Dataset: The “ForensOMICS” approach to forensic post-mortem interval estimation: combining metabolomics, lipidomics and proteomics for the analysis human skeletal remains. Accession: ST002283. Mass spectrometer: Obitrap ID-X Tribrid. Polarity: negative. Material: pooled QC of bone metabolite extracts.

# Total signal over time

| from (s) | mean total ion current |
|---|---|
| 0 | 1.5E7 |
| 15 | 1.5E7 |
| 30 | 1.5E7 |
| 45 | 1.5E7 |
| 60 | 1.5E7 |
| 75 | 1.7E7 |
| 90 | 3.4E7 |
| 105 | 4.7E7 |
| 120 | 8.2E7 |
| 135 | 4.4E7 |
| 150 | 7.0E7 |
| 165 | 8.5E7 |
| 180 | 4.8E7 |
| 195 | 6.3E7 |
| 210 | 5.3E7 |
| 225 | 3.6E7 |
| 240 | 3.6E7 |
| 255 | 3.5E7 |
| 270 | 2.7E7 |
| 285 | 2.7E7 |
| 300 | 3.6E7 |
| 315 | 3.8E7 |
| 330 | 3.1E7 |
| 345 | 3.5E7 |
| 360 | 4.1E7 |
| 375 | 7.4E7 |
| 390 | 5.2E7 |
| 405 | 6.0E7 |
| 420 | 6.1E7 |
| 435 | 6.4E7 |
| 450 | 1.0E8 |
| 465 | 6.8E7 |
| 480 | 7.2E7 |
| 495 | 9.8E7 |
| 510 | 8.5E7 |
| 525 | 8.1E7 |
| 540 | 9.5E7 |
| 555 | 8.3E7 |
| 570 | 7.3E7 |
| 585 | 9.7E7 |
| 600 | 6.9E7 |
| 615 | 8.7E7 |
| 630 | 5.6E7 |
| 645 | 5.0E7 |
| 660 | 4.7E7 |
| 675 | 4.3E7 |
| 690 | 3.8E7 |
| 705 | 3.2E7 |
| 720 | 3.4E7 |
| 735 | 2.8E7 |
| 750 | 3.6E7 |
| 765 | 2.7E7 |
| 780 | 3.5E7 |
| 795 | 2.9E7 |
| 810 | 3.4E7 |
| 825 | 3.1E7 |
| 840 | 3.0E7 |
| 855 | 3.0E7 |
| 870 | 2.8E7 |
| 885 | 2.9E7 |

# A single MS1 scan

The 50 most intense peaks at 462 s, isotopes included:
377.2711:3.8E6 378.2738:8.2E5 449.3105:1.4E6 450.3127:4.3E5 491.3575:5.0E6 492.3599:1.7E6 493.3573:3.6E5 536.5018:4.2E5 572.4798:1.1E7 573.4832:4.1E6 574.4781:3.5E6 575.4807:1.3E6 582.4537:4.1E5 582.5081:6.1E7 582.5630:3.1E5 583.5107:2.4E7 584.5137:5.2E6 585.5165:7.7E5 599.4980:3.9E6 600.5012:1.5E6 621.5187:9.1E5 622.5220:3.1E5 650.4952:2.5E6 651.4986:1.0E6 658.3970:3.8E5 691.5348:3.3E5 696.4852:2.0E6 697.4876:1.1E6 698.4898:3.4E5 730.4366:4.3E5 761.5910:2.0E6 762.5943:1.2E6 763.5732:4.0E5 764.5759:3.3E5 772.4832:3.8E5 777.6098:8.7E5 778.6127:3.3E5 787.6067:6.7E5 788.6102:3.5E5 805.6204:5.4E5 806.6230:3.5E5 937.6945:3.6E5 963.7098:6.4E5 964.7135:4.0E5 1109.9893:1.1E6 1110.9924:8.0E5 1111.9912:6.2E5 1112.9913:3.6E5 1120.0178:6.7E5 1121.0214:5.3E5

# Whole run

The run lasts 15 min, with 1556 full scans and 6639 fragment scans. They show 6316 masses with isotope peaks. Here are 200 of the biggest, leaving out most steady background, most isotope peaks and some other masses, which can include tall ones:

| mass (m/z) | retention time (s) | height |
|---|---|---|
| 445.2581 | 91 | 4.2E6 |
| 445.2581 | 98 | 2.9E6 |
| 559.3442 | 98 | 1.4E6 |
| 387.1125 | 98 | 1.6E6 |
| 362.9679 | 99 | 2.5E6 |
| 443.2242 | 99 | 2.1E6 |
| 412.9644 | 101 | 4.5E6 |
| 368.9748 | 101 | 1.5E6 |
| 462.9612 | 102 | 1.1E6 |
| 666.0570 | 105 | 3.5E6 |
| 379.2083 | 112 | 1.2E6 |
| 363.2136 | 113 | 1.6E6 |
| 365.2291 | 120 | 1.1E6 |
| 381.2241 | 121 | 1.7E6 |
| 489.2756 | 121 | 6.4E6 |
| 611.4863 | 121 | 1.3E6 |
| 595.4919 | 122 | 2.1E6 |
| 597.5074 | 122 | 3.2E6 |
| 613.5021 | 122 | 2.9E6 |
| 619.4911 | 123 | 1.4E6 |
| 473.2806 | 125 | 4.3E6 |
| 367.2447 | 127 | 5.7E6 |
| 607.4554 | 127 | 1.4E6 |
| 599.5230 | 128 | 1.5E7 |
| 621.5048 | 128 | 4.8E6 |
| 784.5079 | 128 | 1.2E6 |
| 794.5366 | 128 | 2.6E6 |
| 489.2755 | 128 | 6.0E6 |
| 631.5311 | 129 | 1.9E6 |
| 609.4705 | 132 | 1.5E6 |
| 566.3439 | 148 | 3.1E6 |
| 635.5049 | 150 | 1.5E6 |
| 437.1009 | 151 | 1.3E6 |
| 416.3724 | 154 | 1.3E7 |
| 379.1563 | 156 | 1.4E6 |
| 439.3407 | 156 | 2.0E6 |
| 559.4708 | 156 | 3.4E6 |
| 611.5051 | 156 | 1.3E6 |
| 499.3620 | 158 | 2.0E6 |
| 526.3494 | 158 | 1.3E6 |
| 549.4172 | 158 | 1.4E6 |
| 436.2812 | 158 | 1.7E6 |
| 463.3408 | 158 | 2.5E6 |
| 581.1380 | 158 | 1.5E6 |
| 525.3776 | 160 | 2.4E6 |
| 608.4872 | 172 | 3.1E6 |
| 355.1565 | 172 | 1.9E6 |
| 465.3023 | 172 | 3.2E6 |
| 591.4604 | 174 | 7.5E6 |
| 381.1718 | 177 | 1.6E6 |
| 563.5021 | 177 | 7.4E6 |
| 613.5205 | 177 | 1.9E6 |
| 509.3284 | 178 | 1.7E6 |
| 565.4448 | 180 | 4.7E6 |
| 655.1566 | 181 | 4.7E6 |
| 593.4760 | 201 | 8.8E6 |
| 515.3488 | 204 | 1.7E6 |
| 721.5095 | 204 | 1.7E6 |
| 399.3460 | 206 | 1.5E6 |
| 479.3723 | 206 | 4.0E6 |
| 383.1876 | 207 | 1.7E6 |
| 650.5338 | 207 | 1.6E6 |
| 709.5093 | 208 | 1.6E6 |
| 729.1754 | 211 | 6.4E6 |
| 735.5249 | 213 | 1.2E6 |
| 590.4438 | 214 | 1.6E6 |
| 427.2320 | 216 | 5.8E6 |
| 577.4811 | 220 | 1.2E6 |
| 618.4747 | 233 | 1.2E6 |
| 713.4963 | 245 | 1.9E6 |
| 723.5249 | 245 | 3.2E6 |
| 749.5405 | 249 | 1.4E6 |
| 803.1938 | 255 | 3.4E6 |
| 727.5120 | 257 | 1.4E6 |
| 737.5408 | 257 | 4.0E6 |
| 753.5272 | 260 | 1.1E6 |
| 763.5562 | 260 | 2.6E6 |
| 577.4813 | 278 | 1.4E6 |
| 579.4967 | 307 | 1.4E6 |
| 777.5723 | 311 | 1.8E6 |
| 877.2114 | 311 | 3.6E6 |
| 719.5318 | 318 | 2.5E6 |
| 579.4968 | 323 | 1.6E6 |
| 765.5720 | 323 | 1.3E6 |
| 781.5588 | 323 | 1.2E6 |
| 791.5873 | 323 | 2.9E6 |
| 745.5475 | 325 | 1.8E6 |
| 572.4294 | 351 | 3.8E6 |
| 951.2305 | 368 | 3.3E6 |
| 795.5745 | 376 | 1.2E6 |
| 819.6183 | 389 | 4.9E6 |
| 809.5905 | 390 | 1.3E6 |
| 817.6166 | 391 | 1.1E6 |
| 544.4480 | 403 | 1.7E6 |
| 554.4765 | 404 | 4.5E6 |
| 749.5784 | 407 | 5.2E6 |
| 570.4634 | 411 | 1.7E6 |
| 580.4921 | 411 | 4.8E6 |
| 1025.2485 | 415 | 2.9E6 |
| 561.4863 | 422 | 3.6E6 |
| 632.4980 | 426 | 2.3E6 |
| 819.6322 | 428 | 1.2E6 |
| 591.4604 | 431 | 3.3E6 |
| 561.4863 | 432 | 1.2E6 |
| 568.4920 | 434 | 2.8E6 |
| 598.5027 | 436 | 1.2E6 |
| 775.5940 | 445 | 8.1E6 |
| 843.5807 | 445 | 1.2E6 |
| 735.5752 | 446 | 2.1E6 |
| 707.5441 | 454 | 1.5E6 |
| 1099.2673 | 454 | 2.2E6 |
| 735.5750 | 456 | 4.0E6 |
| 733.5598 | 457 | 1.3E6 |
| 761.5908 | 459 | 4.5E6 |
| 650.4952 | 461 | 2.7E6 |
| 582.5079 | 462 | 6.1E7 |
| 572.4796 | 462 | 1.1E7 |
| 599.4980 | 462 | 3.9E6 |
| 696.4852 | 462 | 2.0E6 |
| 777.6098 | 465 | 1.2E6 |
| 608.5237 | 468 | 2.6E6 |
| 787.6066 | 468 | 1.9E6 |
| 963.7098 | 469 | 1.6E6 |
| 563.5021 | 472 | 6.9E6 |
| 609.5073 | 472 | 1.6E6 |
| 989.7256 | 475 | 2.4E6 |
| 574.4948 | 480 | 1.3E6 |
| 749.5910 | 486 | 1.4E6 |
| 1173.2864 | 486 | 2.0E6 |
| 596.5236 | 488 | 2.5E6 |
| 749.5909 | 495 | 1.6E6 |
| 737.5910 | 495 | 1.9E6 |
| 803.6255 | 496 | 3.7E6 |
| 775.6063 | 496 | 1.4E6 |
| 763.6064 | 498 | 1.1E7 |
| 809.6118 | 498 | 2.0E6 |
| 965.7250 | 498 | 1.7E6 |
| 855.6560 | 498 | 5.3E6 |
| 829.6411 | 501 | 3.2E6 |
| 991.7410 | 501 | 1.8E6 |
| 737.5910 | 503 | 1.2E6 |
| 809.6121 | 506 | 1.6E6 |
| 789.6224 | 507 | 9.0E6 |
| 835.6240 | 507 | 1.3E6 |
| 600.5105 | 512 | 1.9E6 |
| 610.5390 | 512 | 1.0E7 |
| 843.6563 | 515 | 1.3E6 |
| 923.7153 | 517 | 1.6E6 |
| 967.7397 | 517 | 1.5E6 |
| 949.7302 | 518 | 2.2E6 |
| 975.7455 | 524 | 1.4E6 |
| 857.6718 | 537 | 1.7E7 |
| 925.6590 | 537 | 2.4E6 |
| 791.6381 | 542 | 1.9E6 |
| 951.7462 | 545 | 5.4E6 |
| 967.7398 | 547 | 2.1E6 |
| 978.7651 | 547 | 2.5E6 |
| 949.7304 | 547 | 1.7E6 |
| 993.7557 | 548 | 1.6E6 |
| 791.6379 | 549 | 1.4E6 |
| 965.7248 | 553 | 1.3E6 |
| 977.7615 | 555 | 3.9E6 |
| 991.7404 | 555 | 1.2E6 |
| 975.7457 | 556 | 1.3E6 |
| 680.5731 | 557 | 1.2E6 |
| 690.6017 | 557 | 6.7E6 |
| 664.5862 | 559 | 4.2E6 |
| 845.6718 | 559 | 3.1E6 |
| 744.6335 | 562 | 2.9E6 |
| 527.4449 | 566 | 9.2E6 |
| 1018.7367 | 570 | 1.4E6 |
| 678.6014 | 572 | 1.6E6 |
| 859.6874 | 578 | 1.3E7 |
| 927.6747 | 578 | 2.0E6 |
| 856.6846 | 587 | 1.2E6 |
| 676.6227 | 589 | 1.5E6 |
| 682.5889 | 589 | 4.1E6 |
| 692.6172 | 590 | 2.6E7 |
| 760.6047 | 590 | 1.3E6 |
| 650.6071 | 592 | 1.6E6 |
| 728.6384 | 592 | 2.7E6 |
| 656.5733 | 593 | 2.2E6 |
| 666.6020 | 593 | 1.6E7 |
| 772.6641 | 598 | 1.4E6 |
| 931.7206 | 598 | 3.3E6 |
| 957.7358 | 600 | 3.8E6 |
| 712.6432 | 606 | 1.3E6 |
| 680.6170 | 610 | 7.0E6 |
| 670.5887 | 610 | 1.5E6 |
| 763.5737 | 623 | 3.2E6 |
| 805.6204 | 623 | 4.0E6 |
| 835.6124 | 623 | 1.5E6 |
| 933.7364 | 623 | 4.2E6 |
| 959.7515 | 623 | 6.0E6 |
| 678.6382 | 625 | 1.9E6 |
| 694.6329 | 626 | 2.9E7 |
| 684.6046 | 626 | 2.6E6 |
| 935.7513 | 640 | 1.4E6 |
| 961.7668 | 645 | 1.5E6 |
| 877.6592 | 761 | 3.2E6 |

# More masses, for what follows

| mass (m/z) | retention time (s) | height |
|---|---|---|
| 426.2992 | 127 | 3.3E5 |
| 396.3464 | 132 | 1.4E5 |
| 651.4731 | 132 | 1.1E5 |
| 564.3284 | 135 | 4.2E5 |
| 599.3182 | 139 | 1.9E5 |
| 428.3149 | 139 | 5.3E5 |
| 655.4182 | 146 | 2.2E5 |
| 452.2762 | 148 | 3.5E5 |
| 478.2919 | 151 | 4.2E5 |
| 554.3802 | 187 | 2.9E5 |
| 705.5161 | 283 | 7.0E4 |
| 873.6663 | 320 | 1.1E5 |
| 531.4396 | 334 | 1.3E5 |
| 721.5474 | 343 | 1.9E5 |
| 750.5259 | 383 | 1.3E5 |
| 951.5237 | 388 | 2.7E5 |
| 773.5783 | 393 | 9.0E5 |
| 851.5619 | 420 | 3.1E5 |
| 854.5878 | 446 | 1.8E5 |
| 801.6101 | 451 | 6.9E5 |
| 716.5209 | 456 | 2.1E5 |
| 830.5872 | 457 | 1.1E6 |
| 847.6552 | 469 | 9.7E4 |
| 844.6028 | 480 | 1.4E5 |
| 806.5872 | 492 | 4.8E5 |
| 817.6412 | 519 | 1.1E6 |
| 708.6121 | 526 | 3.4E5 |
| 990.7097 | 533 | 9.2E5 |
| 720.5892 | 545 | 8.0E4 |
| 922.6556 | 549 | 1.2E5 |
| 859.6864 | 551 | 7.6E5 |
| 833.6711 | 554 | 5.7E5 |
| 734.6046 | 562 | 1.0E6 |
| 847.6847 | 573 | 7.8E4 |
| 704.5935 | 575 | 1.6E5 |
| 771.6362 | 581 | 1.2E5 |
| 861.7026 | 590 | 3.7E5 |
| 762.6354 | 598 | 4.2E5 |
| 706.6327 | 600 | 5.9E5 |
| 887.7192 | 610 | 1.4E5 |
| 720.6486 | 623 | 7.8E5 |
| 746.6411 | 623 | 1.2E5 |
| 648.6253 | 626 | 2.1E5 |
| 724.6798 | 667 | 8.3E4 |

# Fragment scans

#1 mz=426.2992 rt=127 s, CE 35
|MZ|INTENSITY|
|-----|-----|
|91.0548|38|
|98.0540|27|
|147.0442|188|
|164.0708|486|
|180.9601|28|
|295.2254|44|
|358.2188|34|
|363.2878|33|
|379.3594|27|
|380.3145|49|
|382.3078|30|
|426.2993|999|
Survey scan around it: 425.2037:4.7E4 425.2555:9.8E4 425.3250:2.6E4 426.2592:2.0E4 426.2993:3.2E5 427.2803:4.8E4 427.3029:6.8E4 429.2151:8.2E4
Tentatively the lipid FA 18:2 amide of phenylalanine (C27H41NO3, [M-H]-). (p = 0.57).
Fragment ions: 91.0548 C7H7- | 147.0442 C9H7O2- | 164.0708 C9H10NO2- | 295.2254 C18H31O3- (C9H9N lost) | 382.3078 C26H40NO- (CO2 lost) | 426.2993 precursor

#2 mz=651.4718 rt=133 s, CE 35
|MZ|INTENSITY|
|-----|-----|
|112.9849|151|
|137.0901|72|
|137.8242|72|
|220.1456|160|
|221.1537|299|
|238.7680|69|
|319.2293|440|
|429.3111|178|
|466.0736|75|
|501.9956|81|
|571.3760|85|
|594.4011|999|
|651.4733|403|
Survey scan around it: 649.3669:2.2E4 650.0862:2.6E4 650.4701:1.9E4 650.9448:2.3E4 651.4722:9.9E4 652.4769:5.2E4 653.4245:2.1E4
Tentatively the lipid SM 27:0;O2 (C32H67N2O6P, [M+HCOO]-). A better scan would help confirm this. (p = 0.69).
Fragment ions: 221.1537 C14H21O2- | 651.4733 precursor

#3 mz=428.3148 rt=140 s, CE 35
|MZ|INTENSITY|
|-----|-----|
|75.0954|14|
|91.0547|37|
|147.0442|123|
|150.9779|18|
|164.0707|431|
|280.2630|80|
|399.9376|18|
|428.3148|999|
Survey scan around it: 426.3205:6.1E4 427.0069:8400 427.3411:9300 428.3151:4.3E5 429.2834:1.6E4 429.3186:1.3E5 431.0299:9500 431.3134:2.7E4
Tentatively the lipid FA 18:1 amide of phenylalanine (C27H43NO3, [M-H]-). (p = 0.63).
Fragment ions: 91.0547 C7H7- | 147.0442 C9H7O2- | 164.0707 C9H10NO2- | 280.2630 C18H34NO- (C9H8O2 lost) | 428.3148 precursor

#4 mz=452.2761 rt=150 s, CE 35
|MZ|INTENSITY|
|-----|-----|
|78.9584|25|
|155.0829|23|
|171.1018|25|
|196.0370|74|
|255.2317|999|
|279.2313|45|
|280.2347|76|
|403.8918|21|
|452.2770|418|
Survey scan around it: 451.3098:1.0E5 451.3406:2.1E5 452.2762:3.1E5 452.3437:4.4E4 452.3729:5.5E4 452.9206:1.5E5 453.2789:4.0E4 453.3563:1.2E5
[M-H]- of LPE 16:0, C21H44NO7P (rule-based lipid annotation). The spectrum gives chain length, not branching or attachment site.
Fragment ions: 196.0370 C5H11NO5P- | 255.2317 C16H31O2- (C5H12NO5P lost) | 452.2770 precursor

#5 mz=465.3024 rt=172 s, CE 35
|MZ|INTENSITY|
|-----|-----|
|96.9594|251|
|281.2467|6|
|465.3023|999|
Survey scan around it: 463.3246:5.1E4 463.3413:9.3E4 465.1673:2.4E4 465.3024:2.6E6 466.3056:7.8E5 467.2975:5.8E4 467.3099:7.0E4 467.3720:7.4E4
Tentatively cholesterol sulfate, CC(C)CCCC(C)C1CCC2C3CC=C4CC(OS(=O)(=O)O)CCC4(C)C3CCC12C or a related isomer (C27H46O4S, [M-H]-). (p = 0.61). Class: Steroids and steroid derivatives. A better scan would help confirm this.
Fragment ions: 96.9594 HO4S- | 465.3023 precursor
Structure candidates for C27H46O4S [M-H]-, most likely first: cholesterol sulfate, CC(C)CCCC(C)C1CCC2C3CC=C4CC(OS(=O)(=O)O)CCC4(C)C3CCC12C, p=0.42 | CC(CCC(C)(C)C)C1CCC2C3CC=C4CC(OS(=O)(=O)O)CCC4(C)C3CCC12C, p=0.06 | CC(C)CCCC(C)C1CC2C3CC=C4CC(OS(=O)(=O)O)CCC4(C)C3CCC2(C)C1, p=0.04 | 5a-cholest-7-en-3b-ol sulfate, CC(C)CCCC(C)C1CCC2C3=CCC4CC(OS(=O)(=O)O)CCC4(C)C3CCC21C, p=0.04 | other, p=0.44

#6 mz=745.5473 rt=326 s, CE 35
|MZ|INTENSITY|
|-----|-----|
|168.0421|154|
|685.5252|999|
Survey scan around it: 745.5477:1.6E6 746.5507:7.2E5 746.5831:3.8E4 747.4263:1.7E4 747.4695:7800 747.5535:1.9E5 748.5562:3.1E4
Lipid SM 34:2;O2 (C39H77N2O6P, [M+HCOO]-); chains and positions are not fixed. (p = 0.95).
Fragment ions: 168.0421 C4H11NO4P- | 685.5252 C38H74N2O6P- (C2H4O2 lost)

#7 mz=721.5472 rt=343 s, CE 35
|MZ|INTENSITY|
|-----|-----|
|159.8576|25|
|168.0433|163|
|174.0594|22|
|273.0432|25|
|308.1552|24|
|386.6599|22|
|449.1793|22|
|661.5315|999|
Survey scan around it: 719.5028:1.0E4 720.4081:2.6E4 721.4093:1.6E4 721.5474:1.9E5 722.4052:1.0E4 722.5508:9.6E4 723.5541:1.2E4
SM 32:0;O2, C37H77N2O6P, [M+HCOO]-; sphingomyelin by its class-specific fragments.

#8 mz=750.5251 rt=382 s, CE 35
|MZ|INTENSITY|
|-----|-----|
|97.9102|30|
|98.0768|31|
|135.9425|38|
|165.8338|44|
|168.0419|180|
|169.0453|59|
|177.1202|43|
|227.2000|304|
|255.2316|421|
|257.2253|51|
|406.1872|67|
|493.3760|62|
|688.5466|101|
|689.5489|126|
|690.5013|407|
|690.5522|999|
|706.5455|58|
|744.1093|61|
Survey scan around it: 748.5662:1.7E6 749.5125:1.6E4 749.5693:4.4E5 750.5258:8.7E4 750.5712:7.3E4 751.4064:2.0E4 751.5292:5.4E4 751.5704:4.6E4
The fragments point to phosphatidylcholine: PC 14:0_16:0, C38H76NO8P, [M+HCOO]-. The spectrum gives chain length, not branching or attachment site.
Fragment ions: 168.0419 C4H11NO4P- | 227.2000 C14H27O2- | 255.2316 C16H31O2- | 257.2253 C19H29- | 690.5013 C37H73NO8P- (C2H4O2 lost)

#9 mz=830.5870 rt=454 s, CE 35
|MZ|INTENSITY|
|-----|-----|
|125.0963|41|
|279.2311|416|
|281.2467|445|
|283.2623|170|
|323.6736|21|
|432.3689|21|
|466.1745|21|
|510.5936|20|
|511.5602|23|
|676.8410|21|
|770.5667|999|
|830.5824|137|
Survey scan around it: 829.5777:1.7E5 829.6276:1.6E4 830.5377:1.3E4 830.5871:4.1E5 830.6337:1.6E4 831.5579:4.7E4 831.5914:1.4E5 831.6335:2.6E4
[M+HCOO]- of PC 36:2, C44H84NO8P (rule-based lipid annotation). Only the total of carbons and double bonds is known.
Fragment ions: 125.0963 C8H13O- | 279.2311 C18H31O2- | 281.2467 C18H33O2- | 283.2623 C18H35O2- | 770.5667 C43H81NO8P- (C2H4O2 lost) | 830.5824 precursor

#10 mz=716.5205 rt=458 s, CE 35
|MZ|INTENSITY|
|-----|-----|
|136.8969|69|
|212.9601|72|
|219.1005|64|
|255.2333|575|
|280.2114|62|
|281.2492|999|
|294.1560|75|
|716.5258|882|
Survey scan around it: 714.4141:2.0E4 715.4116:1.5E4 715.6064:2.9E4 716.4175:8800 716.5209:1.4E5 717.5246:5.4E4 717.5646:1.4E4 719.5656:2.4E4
Likely the lipid PE 34:1 (C39H76NO8P, [M-H]-). (p = 0.75).
Fragment ions: 219.1005 C13H15O3- | 255.2333 C16H31O2- | 280.2114 C13H30NO5- | 281.2492 C18H33O2- | 716.5258 precursor

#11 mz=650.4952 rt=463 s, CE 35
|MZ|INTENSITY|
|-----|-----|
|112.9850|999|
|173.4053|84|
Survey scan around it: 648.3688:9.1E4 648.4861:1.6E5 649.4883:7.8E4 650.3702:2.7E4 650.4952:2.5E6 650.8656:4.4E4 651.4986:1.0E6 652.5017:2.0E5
Tentatively the lipid Cer 34:1;O2 (C34H67NO3, [M+CF3COO]-). Another ion of the same compound would help confirm this. (p = 0.57).
Fragment ions: 112.9850 C2F3O2-

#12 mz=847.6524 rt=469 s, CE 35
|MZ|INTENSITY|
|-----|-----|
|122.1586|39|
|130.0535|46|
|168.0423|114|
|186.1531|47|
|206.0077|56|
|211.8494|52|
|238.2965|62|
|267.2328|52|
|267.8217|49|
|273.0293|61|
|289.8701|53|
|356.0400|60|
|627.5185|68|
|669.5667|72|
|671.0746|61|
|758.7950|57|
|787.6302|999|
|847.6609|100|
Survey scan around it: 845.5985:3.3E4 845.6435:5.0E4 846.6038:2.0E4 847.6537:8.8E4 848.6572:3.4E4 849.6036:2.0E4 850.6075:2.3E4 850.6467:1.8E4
Likely the lipid SM 40:1;O3 (C45H91N2O7P, [M+HCOO]-). A better scan would help confirm this. (p = 0.73).
Fragment ions: 168.0423 C4H11NO4P- | 267.2328 C17H31O2- | 787.6302 C44H88N2O7P- (C2H4O2 lost) | 847.6609 precursor

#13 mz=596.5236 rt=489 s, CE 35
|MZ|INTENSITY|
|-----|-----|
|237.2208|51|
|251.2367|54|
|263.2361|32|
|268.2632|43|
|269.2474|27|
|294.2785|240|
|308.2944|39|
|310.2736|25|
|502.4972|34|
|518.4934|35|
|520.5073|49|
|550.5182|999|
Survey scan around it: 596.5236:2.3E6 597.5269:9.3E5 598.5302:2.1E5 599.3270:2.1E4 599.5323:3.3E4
[M+HCOO]- of C35H69NO3. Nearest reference: Cer 35:1;O2; the fit is partial. Sum composition; the individual chains are not resolved. Belongs to ceramide.
Fragment ions: 237.2208 C16H29O- | 251.2367 C17H31O- | 263.2361 C18H31O- | 268.2632 C17H34NO- | 294.2785 C19H36NO- | 310.2736 C19H36NO2- | 502.4972 C34H64NO- (C2H6O4 lost) | 520.5073 C34H66NO2- (C2H4O3 lost) | 550.5182 C35H68NO3- (CH2O2 lost)

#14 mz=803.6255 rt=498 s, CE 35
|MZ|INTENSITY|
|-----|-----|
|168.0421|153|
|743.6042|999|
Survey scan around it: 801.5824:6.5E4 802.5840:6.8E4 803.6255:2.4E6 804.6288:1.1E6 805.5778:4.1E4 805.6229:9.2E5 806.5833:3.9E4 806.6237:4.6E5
Lipid SM 38:1;O2 (C43H87N2O6P, [M+HCOO]-); chains and positions are not fixed. (p = 0.99).
Fragment ions: 168.0421 C4H11NO4P- | 743.6042 C42H84N2O6P- (C2H4O2 lost)

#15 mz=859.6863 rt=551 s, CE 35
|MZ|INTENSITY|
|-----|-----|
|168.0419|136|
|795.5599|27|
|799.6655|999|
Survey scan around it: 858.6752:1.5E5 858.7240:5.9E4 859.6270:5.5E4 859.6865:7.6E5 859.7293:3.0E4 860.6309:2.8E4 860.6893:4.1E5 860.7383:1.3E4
sphingomyelin; SM 42:1;O2; C47H95N2O6P; [M+HCOO]-. Sum composition; the individual chains are not resolved.
Fragment ions: 168.0419 C4H11NO4P- | 799.6655 C46H92N2O6P- (C2H4O2 lost)

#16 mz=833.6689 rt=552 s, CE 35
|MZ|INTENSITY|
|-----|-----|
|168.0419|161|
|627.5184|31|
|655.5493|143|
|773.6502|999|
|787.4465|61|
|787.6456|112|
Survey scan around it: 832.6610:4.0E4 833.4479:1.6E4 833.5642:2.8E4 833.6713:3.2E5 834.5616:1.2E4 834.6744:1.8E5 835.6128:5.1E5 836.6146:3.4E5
Lipid SM 40:0;O2 (C45H93N2O6P, [M+HCOO]-); chains and positions are not fixed. (p = 0.95).
Fragment ions: 168.0419 C4H11NO4P- | 773.6502 C44H90N2O6P- (C2H4O2 lost)

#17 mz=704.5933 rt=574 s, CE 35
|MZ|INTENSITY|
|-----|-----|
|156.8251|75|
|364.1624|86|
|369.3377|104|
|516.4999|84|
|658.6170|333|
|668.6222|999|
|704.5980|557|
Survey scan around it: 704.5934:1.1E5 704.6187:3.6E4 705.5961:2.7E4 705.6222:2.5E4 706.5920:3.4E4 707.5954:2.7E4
Likely the lipid Cer 41:0;O4 (C41H83NO5, [M+Cl]-). (p = 0.72).
Fragment ions: 369.3377 C23H45O3- | 516.4999 C31H66NO4- (C10H17ClO lost) | 668.6222 C41H82NO5- (HCl lost) | 704.5980 precursor

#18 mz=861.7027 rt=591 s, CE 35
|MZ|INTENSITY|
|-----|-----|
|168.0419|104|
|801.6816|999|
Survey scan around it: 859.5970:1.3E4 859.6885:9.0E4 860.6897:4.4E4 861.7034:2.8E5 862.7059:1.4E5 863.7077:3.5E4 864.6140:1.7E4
SM 42:0;O2, C47H97N2O6P, [M+HCOO]-; sphingomyelin by its class-specific fragments.
Fragment ions: 168.0419 C4H11NO4P- | 801.6816 C46H94N2O6P- (C2H4O2 lost)

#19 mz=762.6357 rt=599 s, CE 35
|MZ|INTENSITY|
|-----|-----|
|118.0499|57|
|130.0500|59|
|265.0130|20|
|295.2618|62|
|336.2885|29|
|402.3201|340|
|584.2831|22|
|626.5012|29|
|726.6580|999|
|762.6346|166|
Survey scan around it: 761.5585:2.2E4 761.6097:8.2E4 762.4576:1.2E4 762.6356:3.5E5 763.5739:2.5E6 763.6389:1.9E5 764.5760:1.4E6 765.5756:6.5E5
Tentatively the lipid Cer 44:0;O5 (C44H89NO6, [M+Cl]-). (p = 0.63).
Fragment ions: 118.0499 C4H8NO3- | 130.0500 C5H8NO3- | 295.2618 C19H35O2- | 402.3201 C22H44NO5- | 726.6580 C44H88NO6- (HCl lost) | 762.6346 precursor

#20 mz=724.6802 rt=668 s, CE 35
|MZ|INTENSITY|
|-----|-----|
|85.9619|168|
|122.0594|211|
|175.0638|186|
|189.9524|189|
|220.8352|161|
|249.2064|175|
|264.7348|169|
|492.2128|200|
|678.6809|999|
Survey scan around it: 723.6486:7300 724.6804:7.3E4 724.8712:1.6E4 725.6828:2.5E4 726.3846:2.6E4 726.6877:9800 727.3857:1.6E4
Likely the lipid Cer 44:0;O2 (C44H89NO3, [M+HCOO]-). (p = 0.75).
Fragment ions: 122.0594 C7H8NO- | 249.2064 C13H29O4- | 678.6809 C44H88NO3- (CH2O2 lost)

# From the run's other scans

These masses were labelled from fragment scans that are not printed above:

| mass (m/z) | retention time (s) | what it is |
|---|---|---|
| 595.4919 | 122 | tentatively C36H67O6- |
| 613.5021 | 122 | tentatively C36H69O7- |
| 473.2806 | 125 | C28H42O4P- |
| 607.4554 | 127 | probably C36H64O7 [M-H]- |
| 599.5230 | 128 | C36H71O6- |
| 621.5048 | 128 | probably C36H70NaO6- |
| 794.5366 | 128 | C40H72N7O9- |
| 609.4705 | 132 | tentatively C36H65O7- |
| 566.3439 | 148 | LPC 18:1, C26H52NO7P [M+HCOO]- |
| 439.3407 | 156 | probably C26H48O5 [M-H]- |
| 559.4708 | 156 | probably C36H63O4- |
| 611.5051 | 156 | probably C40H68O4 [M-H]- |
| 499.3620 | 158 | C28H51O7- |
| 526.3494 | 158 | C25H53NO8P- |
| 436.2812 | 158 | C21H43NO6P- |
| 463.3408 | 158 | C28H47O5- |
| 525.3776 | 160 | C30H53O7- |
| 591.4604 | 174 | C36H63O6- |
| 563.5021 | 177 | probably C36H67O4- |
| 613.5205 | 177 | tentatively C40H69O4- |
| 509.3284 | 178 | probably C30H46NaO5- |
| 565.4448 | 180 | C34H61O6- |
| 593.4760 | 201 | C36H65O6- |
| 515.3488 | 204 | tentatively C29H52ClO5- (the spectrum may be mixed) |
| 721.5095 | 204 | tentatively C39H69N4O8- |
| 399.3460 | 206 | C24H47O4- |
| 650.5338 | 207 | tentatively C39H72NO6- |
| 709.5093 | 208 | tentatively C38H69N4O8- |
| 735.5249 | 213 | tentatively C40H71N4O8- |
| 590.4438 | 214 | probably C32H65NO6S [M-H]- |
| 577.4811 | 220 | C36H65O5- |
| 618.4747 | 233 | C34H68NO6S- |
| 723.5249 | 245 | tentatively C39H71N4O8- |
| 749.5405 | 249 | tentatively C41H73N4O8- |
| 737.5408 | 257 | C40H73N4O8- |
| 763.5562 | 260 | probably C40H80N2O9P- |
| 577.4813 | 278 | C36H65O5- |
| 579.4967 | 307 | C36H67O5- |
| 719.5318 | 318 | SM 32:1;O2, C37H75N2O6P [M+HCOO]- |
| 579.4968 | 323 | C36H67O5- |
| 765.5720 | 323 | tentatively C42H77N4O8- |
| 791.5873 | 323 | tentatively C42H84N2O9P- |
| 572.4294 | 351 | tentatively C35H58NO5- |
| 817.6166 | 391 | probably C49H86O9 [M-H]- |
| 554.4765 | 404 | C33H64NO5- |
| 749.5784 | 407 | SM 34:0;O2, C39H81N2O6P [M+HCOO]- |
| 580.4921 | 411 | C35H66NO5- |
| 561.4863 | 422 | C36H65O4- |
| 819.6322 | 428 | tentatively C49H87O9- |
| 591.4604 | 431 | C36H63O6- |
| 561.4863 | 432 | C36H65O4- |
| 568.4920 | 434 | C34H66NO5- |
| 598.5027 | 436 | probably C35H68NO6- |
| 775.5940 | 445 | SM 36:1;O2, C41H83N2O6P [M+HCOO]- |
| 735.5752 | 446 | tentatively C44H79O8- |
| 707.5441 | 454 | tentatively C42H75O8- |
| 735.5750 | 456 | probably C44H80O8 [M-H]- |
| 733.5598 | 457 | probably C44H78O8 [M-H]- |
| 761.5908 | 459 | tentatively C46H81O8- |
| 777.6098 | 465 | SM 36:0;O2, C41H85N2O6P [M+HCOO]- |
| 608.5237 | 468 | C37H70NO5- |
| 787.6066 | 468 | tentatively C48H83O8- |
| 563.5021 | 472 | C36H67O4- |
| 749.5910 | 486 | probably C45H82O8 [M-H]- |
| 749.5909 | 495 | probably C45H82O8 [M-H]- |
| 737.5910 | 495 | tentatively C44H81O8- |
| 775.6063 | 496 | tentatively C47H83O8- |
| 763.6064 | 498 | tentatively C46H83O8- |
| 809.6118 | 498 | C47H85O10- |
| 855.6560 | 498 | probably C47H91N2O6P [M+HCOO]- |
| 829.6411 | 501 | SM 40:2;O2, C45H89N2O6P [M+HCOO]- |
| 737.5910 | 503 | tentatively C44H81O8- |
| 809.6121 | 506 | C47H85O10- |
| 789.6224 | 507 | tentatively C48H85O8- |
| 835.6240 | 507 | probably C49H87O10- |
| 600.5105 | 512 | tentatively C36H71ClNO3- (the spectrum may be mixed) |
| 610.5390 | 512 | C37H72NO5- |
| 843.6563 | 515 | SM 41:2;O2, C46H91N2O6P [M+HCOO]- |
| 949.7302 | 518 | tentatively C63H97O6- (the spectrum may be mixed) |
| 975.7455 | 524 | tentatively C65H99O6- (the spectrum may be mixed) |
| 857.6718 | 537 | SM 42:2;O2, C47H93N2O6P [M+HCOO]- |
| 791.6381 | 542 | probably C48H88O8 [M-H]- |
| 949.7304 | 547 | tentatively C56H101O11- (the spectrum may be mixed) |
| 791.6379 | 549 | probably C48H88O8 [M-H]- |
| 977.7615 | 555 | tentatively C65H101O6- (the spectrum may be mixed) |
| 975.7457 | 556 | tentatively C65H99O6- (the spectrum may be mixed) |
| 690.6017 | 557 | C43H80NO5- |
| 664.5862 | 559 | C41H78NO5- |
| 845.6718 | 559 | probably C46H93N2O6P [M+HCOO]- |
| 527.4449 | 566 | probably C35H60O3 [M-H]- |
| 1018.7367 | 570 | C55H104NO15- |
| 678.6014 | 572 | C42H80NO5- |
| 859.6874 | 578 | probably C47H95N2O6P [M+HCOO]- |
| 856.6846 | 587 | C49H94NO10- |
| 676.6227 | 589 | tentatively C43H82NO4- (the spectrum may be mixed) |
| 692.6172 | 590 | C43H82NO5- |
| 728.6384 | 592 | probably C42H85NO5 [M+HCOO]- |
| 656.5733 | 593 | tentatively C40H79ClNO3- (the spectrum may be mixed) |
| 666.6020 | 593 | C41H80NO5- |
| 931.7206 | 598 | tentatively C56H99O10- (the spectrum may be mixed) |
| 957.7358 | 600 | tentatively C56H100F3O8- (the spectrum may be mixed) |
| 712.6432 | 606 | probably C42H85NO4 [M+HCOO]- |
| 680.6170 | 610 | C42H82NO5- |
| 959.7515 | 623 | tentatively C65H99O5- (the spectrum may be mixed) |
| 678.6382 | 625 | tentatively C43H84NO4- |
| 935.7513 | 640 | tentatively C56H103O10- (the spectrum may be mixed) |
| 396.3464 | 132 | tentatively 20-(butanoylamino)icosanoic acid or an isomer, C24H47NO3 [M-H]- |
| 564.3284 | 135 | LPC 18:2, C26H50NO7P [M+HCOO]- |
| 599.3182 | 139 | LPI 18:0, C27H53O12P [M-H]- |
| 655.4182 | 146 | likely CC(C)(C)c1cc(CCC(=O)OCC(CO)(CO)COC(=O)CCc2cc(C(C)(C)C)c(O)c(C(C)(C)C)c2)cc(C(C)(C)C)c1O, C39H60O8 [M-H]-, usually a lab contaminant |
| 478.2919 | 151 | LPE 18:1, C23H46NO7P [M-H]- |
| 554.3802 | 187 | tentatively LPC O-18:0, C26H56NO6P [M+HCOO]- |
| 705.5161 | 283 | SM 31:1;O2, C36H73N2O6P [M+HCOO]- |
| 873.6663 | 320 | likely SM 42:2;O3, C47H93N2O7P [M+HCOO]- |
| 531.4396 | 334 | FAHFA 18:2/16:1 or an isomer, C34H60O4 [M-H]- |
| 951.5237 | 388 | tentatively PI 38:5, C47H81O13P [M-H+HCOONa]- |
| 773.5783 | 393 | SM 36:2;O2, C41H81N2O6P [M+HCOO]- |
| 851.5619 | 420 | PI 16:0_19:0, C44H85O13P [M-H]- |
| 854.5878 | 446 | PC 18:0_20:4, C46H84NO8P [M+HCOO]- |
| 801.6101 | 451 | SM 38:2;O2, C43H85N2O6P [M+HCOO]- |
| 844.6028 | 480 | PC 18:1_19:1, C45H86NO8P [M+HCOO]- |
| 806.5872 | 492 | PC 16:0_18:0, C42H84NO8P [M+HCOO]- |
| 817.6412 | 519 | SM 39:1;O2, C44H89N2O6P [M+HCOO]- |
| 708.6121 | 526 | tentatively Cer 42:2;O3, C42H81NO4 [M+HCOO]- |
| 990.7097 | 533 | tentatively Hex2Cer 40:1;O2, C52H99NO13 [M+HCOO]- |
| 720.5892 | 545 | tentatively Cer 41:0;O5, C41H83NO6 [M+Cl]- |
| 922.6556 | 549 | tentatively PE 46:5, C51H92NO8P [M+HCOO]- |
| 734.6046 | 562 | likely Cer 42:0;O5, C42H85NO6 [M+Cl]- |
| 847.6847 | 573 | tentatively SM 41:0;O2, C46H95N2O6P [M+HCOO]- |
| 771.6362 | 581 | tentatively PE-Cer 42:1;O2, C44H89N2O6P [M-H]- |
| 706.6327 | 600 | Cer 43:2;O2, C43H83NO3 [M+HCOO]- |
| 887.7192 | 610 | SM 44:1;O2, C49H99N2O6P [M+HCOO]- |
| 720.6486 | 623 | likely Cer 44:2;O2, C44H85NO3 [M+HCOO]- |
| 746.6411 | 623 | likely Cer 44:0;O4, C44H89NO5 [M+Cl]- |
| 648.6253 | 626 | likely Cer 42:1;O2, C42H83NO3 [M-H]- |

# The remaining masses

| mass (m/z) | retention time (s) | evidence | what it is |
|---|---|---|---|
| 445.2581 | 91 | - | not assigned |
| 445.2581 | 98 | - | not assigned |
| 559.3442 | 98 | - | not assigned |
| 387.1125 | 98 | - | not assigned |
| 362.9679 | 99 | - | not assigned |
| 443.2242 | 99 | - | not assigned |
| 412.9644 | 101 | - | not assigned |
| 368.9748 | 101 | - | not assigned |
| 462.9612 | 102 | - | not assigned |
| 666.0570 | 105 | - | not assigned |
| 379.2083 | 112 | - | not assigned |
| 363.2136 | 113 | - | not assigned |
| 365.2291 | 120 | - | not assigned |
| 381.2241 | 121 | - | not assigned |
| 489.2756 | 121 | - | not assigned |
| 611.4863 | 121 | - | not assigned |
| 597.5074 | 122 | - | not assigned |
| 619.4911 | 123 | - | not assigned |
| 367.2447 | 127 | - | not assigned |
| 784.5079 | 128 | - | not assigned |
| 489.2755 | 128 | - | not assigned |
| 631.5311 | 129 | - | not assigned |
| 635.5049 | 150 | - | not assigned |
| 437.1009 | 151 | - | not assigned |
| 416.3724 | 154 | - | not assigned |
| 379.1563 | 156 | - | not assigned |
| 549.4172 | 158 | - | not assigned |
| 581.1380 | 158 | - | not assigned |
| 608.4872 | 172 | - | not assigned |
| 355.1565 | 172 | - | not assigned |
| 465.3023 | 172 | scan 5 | tentatively cholesterol sulfate or an isomer, C27H46O4S [M-H]- |
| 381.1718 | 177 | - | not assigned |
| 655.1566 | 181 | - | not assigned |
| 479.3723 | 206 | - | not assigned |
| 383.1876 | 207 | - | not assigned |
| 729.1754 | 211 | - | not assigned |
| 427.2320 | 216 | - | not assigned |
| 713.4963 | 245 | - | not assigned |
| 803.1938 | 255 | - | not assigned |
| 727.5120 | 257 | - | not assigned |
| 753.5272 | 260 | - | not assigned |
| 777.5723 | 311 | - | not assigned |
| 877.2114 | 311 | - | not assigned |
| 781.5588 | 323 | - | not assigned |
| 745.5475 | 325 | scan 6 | SM 34:2;O2, C39H77N2O6P [M+HCOO]- |
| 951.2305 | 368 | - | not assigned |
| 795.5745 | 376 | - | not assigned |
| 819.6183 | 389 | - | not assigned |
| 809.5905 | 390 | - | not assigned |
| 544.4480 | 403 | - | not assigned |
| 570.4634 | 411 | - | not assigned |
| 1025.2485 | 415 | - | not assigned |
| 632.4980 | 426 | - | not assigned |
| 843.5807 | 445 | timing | probably [M+HCOO+HCOONa]- of the molecule that gives 775.5940 (SM 36:1;O2) |
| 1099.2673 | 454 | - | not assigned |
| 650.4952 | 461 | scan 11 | tentatively Cer 34:1;O2, C34H67NO3 [M+CF3COO]- |
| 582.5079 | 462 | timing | probably [M+HCOO]- of the molecule that gives 650.4952 (tentatively Cer 34:1;O2) |
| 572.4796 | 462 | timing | probably [M+Cl]- of the molecule that gives 650.4952 (tentatively Cer 34:1;O2) |
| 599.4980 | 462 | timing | probably [M+NO3]- of the molecule that gives 650.4952 (tentatively Cer 34:1;O2) |
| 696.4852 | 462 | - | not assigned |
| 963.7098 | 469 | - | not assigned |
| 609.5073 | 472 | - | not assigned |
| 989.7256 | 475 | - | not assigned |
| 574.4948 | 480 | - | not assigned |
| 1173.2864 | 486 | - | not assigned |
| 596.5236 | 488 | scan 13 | tentatively Cer 35:1;O2 or an isomer, C35H69NO3 [M+HCOO]- |
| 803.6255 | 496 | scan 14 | SM 38:1;O2, C43H87N2O6P [M+HCOO]- |
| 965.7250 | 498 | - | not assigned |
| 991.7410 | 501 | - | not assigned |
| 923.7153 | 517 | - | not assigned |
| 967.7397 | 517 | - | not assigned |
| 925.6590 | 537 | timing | probably [M+HCOO+HCOONa]- of the molecule that gives 857.6718 (SM 42:2;O2) |
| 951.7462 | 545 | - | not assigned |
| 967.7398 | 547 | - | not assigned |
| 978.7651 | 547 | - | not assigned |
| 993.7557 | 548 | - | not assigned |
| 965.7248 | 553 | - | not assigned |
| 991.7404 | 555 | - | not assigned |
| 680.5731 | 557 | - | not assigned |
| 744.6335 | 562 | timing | probably [M+HCOO]- of the molecule that gives 734.6046 (likely Cer 42:0;O5) |
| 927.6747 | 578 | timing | probably [M+HCOO+HCOONa]- of the molecule that gives 859.6874 (C47H95N2O6P) |
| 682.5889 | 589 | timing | probably [M+Cl]- of the molecule that gives 692.6172 (C42H81NO3) |
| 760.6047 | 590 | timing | probably [M+HCOO+HCOONa]- of the molecule that gives 692.6172 (C42H81NO3) |
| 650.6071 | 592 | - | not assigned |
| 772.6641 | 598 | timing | probably [M+HCOO]- of the molecule that gives 762.6354 (tentatively Cer 44:0;O5) |
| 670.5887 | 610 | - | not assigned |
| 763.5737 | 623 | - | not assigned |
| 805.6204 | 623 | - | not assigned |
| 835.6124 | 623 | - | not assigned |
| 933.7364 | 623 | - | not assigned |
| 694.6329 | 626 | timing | probably [M+HCOO]- of the molecule that gives 648.6253 (likely Cer 42:1;O2) |
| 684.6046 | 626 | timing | probably [M+Cl]- of the molecule that gives 648.6253 (likely Cer 42:1;O2) |
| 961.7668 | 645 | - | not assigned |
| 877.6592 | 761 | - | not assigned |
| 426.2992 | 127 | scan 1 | tentatively FA 18:2 amide of phenylalanine, C27H41NO3 [M-H]- |
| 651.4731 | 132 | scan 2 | tentatively SM 27:0;O2, C32H67N2O6P [M+HCOO]- |
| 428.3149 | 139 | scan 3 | tentatively FA 18:1 amide of phenylalanine, C27H43NO3 [M-H]- |
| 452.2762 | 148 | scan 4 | LPE 16:0, C21H44NO7P [M-H]- |
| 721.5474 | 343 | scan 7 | SM 32:0;O2, C37H77N2O6P [M+HCOO]- |
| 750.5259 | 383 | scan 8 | PC 14:0_16:0, C38H76NO8P [M+HCOO]- |
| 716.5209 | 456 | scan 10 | likely PE 34:1, C39H76NO8P [M-H]- |
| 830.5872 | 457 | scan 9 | PC 36:2, C44H84NO8P [M+HCOO]- |
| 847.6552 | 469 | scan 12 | likely SM 40:1;O3, C45H91N2O7P [M+HCOO]- |
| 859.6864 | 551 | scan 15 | SM 42:1;O2, C47H95N2O6P [M+HCOO]- |
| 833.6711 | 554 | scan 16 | SM 40:0;O2, C45H93N2O6P [M+HCOO]- |
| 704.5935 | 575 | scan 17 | likely Cer 41:0;O4, C41H83NO5 [M+Cl]- |
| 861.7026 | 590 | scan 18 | SM 42:0;O2, C47H97N2O6P [M+HCOO]- |
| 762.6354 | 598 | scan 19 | tentatively Cer 44:0;O5, C44H89NO6 [M+Cl]- |
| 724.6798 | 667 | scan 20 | likely Cer 44:0;O2, C44H89NO3 [M+HCOO]- |

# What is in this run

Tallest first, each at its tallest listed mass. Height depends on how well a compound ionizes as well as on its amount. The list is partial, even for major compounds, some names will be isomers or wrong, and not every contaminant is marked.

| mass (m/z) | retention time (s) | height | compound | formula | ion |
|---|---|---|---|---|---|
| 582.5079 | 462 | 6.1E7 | tentatively Cer 34:1;O2 | C34H67NO3 | probably [M+HCOO]- |
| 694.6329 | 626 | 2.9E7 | likely Cer 42:1;O2 | C42H83NO3 | probably [M+HCOO]- |
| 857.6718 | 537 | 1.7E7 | SM 42:2;O2 | C47H93N2O6P | [M+HCOO]- |
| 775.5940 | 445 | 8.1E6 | SM 36:1;O2 | C41H83N2O6P | [M+HCOO]- |
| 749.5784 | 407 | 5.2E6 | SM 34:0;O2 | C39H81N2O6P | [M+HCOO]- |
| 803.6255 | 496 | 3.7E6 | SM 38:1;O2 | C43H87N2O6P | [M+HCOO]- |
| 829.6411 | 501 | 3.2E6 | SM 40:2;O2 | C45H89N2O6P | [M+HCOO]- |
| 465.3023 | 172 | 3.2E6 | tentatively cholesterol sulfate or an isomer | C27H46O4S | [M-H]- |
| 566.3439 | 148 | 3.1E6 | LPC 18:1 | C26H52NO7P | [M+HCOO]- |
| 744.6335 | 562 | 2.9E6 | likely Cer 42:0;O5 | C42H85NO6 | probably [M+HCOO]- |
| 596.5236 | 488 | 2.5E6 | tentatively Cer 35:1;O2 or an isomer | C35H69NO3 | [M+HCOO]- |
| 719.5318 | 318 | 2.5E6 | SM 32:1;O2 | C37H75N2O6P | [M+HCOO]- |
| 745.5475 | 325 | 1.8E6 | SM 34:2;O2 | C39H77N2O6P | [M+HCOO]- |
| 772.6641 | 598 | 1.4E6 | tentatively Cer 44:0;O5 | C44H89NO6 | probably [M+HCOO]- |
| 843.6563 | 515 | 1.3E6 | SM 41:2;O2 | C46H91N2O6P | [M+HCOO]- |
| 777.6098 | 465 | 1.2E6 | SM 36:0;O2 | C41H85N2O6P | [M+HCOO]- |
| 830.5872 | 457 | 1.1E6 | PC 36:2 | C44H84NO8P | [M+HCOO]- |
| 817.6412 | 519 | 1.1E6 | SM 39:1;O2 | C44H89N2O6P | [M+HCOO]- |
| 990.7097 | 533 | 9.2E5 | tentatively Hex2Cer 40:1;O2 | C52H99NO13 | [M+HCOO]- |
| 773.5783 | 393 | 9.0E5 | SM 36:2;O2 | C41H81N2O6P | [M+HCOO]- |
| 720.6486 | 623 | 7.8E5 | likely Cer 44:2;O2 | C44H85NO3 | [M+HCOO]- |
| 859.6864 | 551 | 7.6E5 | SM 42:1;O2 | C47H95N2O6P | [M+HCOO]- |
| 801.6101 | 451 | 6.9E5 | SM 38:2;O2 | C43H85N2O6P | [M+HCOO]- |
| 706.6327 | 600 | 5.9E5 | Cer 43:2;O2 | C43H83NO3 | [M+HCOO]- |
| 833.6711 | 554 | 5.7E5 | SM 40:0;O2 | C45H93N2O6P | [M+HCOO]- |
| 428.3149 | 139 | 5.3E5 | tentatively FA 18:1 amide of phenylalanine | C27H43NO3 | [M-H]- |
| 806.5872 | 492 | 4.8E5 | PC 16:0_18:0 | C42H84NO8P | [M+HCOO]- |
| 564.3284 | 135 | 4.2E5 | LPC 18:2 | C26H50NO7P | [M+HCOO]- |
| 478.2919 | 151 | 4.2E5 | LPE 18:1 | C23H46NO7P | [M-H]- |
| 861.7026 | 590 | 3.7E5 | SM 42:0;O2 | C47H97N2O6P | [M+HCOO]- |
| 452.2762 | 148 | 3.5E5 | LPE 16:0 | C21H44NO7P | [M-H]- |
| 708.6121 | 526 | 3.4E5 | tentatively Cer 42:2;O3 | C42H81NO4 | [M+HCOO]- |
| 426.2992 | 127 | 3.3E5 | tentatively FA 18:2 amide of phenylalanine | C27H41NO3 | [M-H]- |
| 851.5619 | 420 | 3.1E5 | PI 16:0_19:0 | C44H85O13P | [M-H]- |
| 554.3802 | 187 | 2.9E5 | tentatively LPC O-18:0 | C26H56NO6P | [M+HCOO]- |
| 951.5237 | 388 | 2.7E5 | tentatively PI 38:5 | C47H81O13P | [M-H+HCOONa]- |
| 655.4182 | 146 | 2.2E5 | likely CC(C)(C)c1cc(CCC(=O)OCC(CO)(CO)COC(=O)CCc2cc(C(C)(C)C)c(O)c(C(C)(C)C)c2)cc(C(C)(C)C)c1O, usually a lab contaminant | C39H60O8 | [M-H]- |
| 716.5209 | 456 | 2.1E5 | likely PE 34:1 | C39H76NO8P | [M-H]- |
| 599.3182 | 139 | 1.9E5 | LPI 18:0 | C27H53O12P | [M-H]- |
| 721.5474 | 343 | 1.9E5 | SM 32:0;O2 | C37H77N2O6P | [M+HCOO]- |
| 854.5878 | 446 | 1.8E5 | PC 18:0_20:4 | C46H84NO8P | [M+HCOO]- |
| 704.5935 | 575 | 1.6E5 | likely Cer 41:0;O4 | C41H83NO5 | [M+Cl]- |
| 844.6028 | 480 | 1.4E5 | PC 18:1_19:1 | C45H86NO8P | [M+HCOO]- |
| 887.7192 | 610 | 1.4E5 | SM 44:1;O2 | C49H99N2O6P | [M+HCOO]- |
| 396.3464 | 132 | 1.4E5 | tentatively 20-(butanoylamino)icosanoic acid or an isomer | C24H47NO3 | [M-H]- |
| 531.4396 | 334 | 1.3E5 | FAHFA 18:2/16:1 or an isomer | C34H60O4 | [M-H]- |
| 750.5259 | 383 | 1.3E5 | PC 14:0_16:0 | C38H76NO8P | [M+HCOO]- |
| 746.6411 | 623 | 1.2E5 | likely Cer 44:0;O4 | C44H89NO5 | [M+Cl]- |
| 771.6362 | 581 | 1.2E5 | tentatively PE-Cer 42:1;O2 | C44H89N2O6P | [M-H]- |
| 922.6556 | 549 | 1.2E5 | tentatively PE 46:5 | C51H92NO8P | [M+HCOO]- |
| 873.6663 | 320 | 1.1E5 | likely SM 42:2;O3 | C47H93N2O7P | [M+HCOO]- |
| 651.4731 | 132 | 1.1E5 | tentatively SM 27:0;O2 | C32H67N2O6P | [M+HCOO]- |
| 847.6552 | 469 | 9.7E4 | likely SM 40:1;O3 | C45H91N2O7P | [M+HCOO]- |
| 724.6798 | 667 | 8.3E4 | likely Cer 44:0;O2 | C44H89NO3 | [M+HCOO]- |
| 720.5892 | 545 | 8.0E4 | tentatively Cer 41:0;O5 | C41H83NO6 | [M+Cl]- |
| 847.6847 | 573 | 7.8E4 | tentatively SM 41:0;O2 | C46H95N2O6P | [M+HCOO]- |
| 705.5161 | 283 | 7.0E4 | SM 31:1;O2 | C36H73N2O6P | [M+HCOO]- |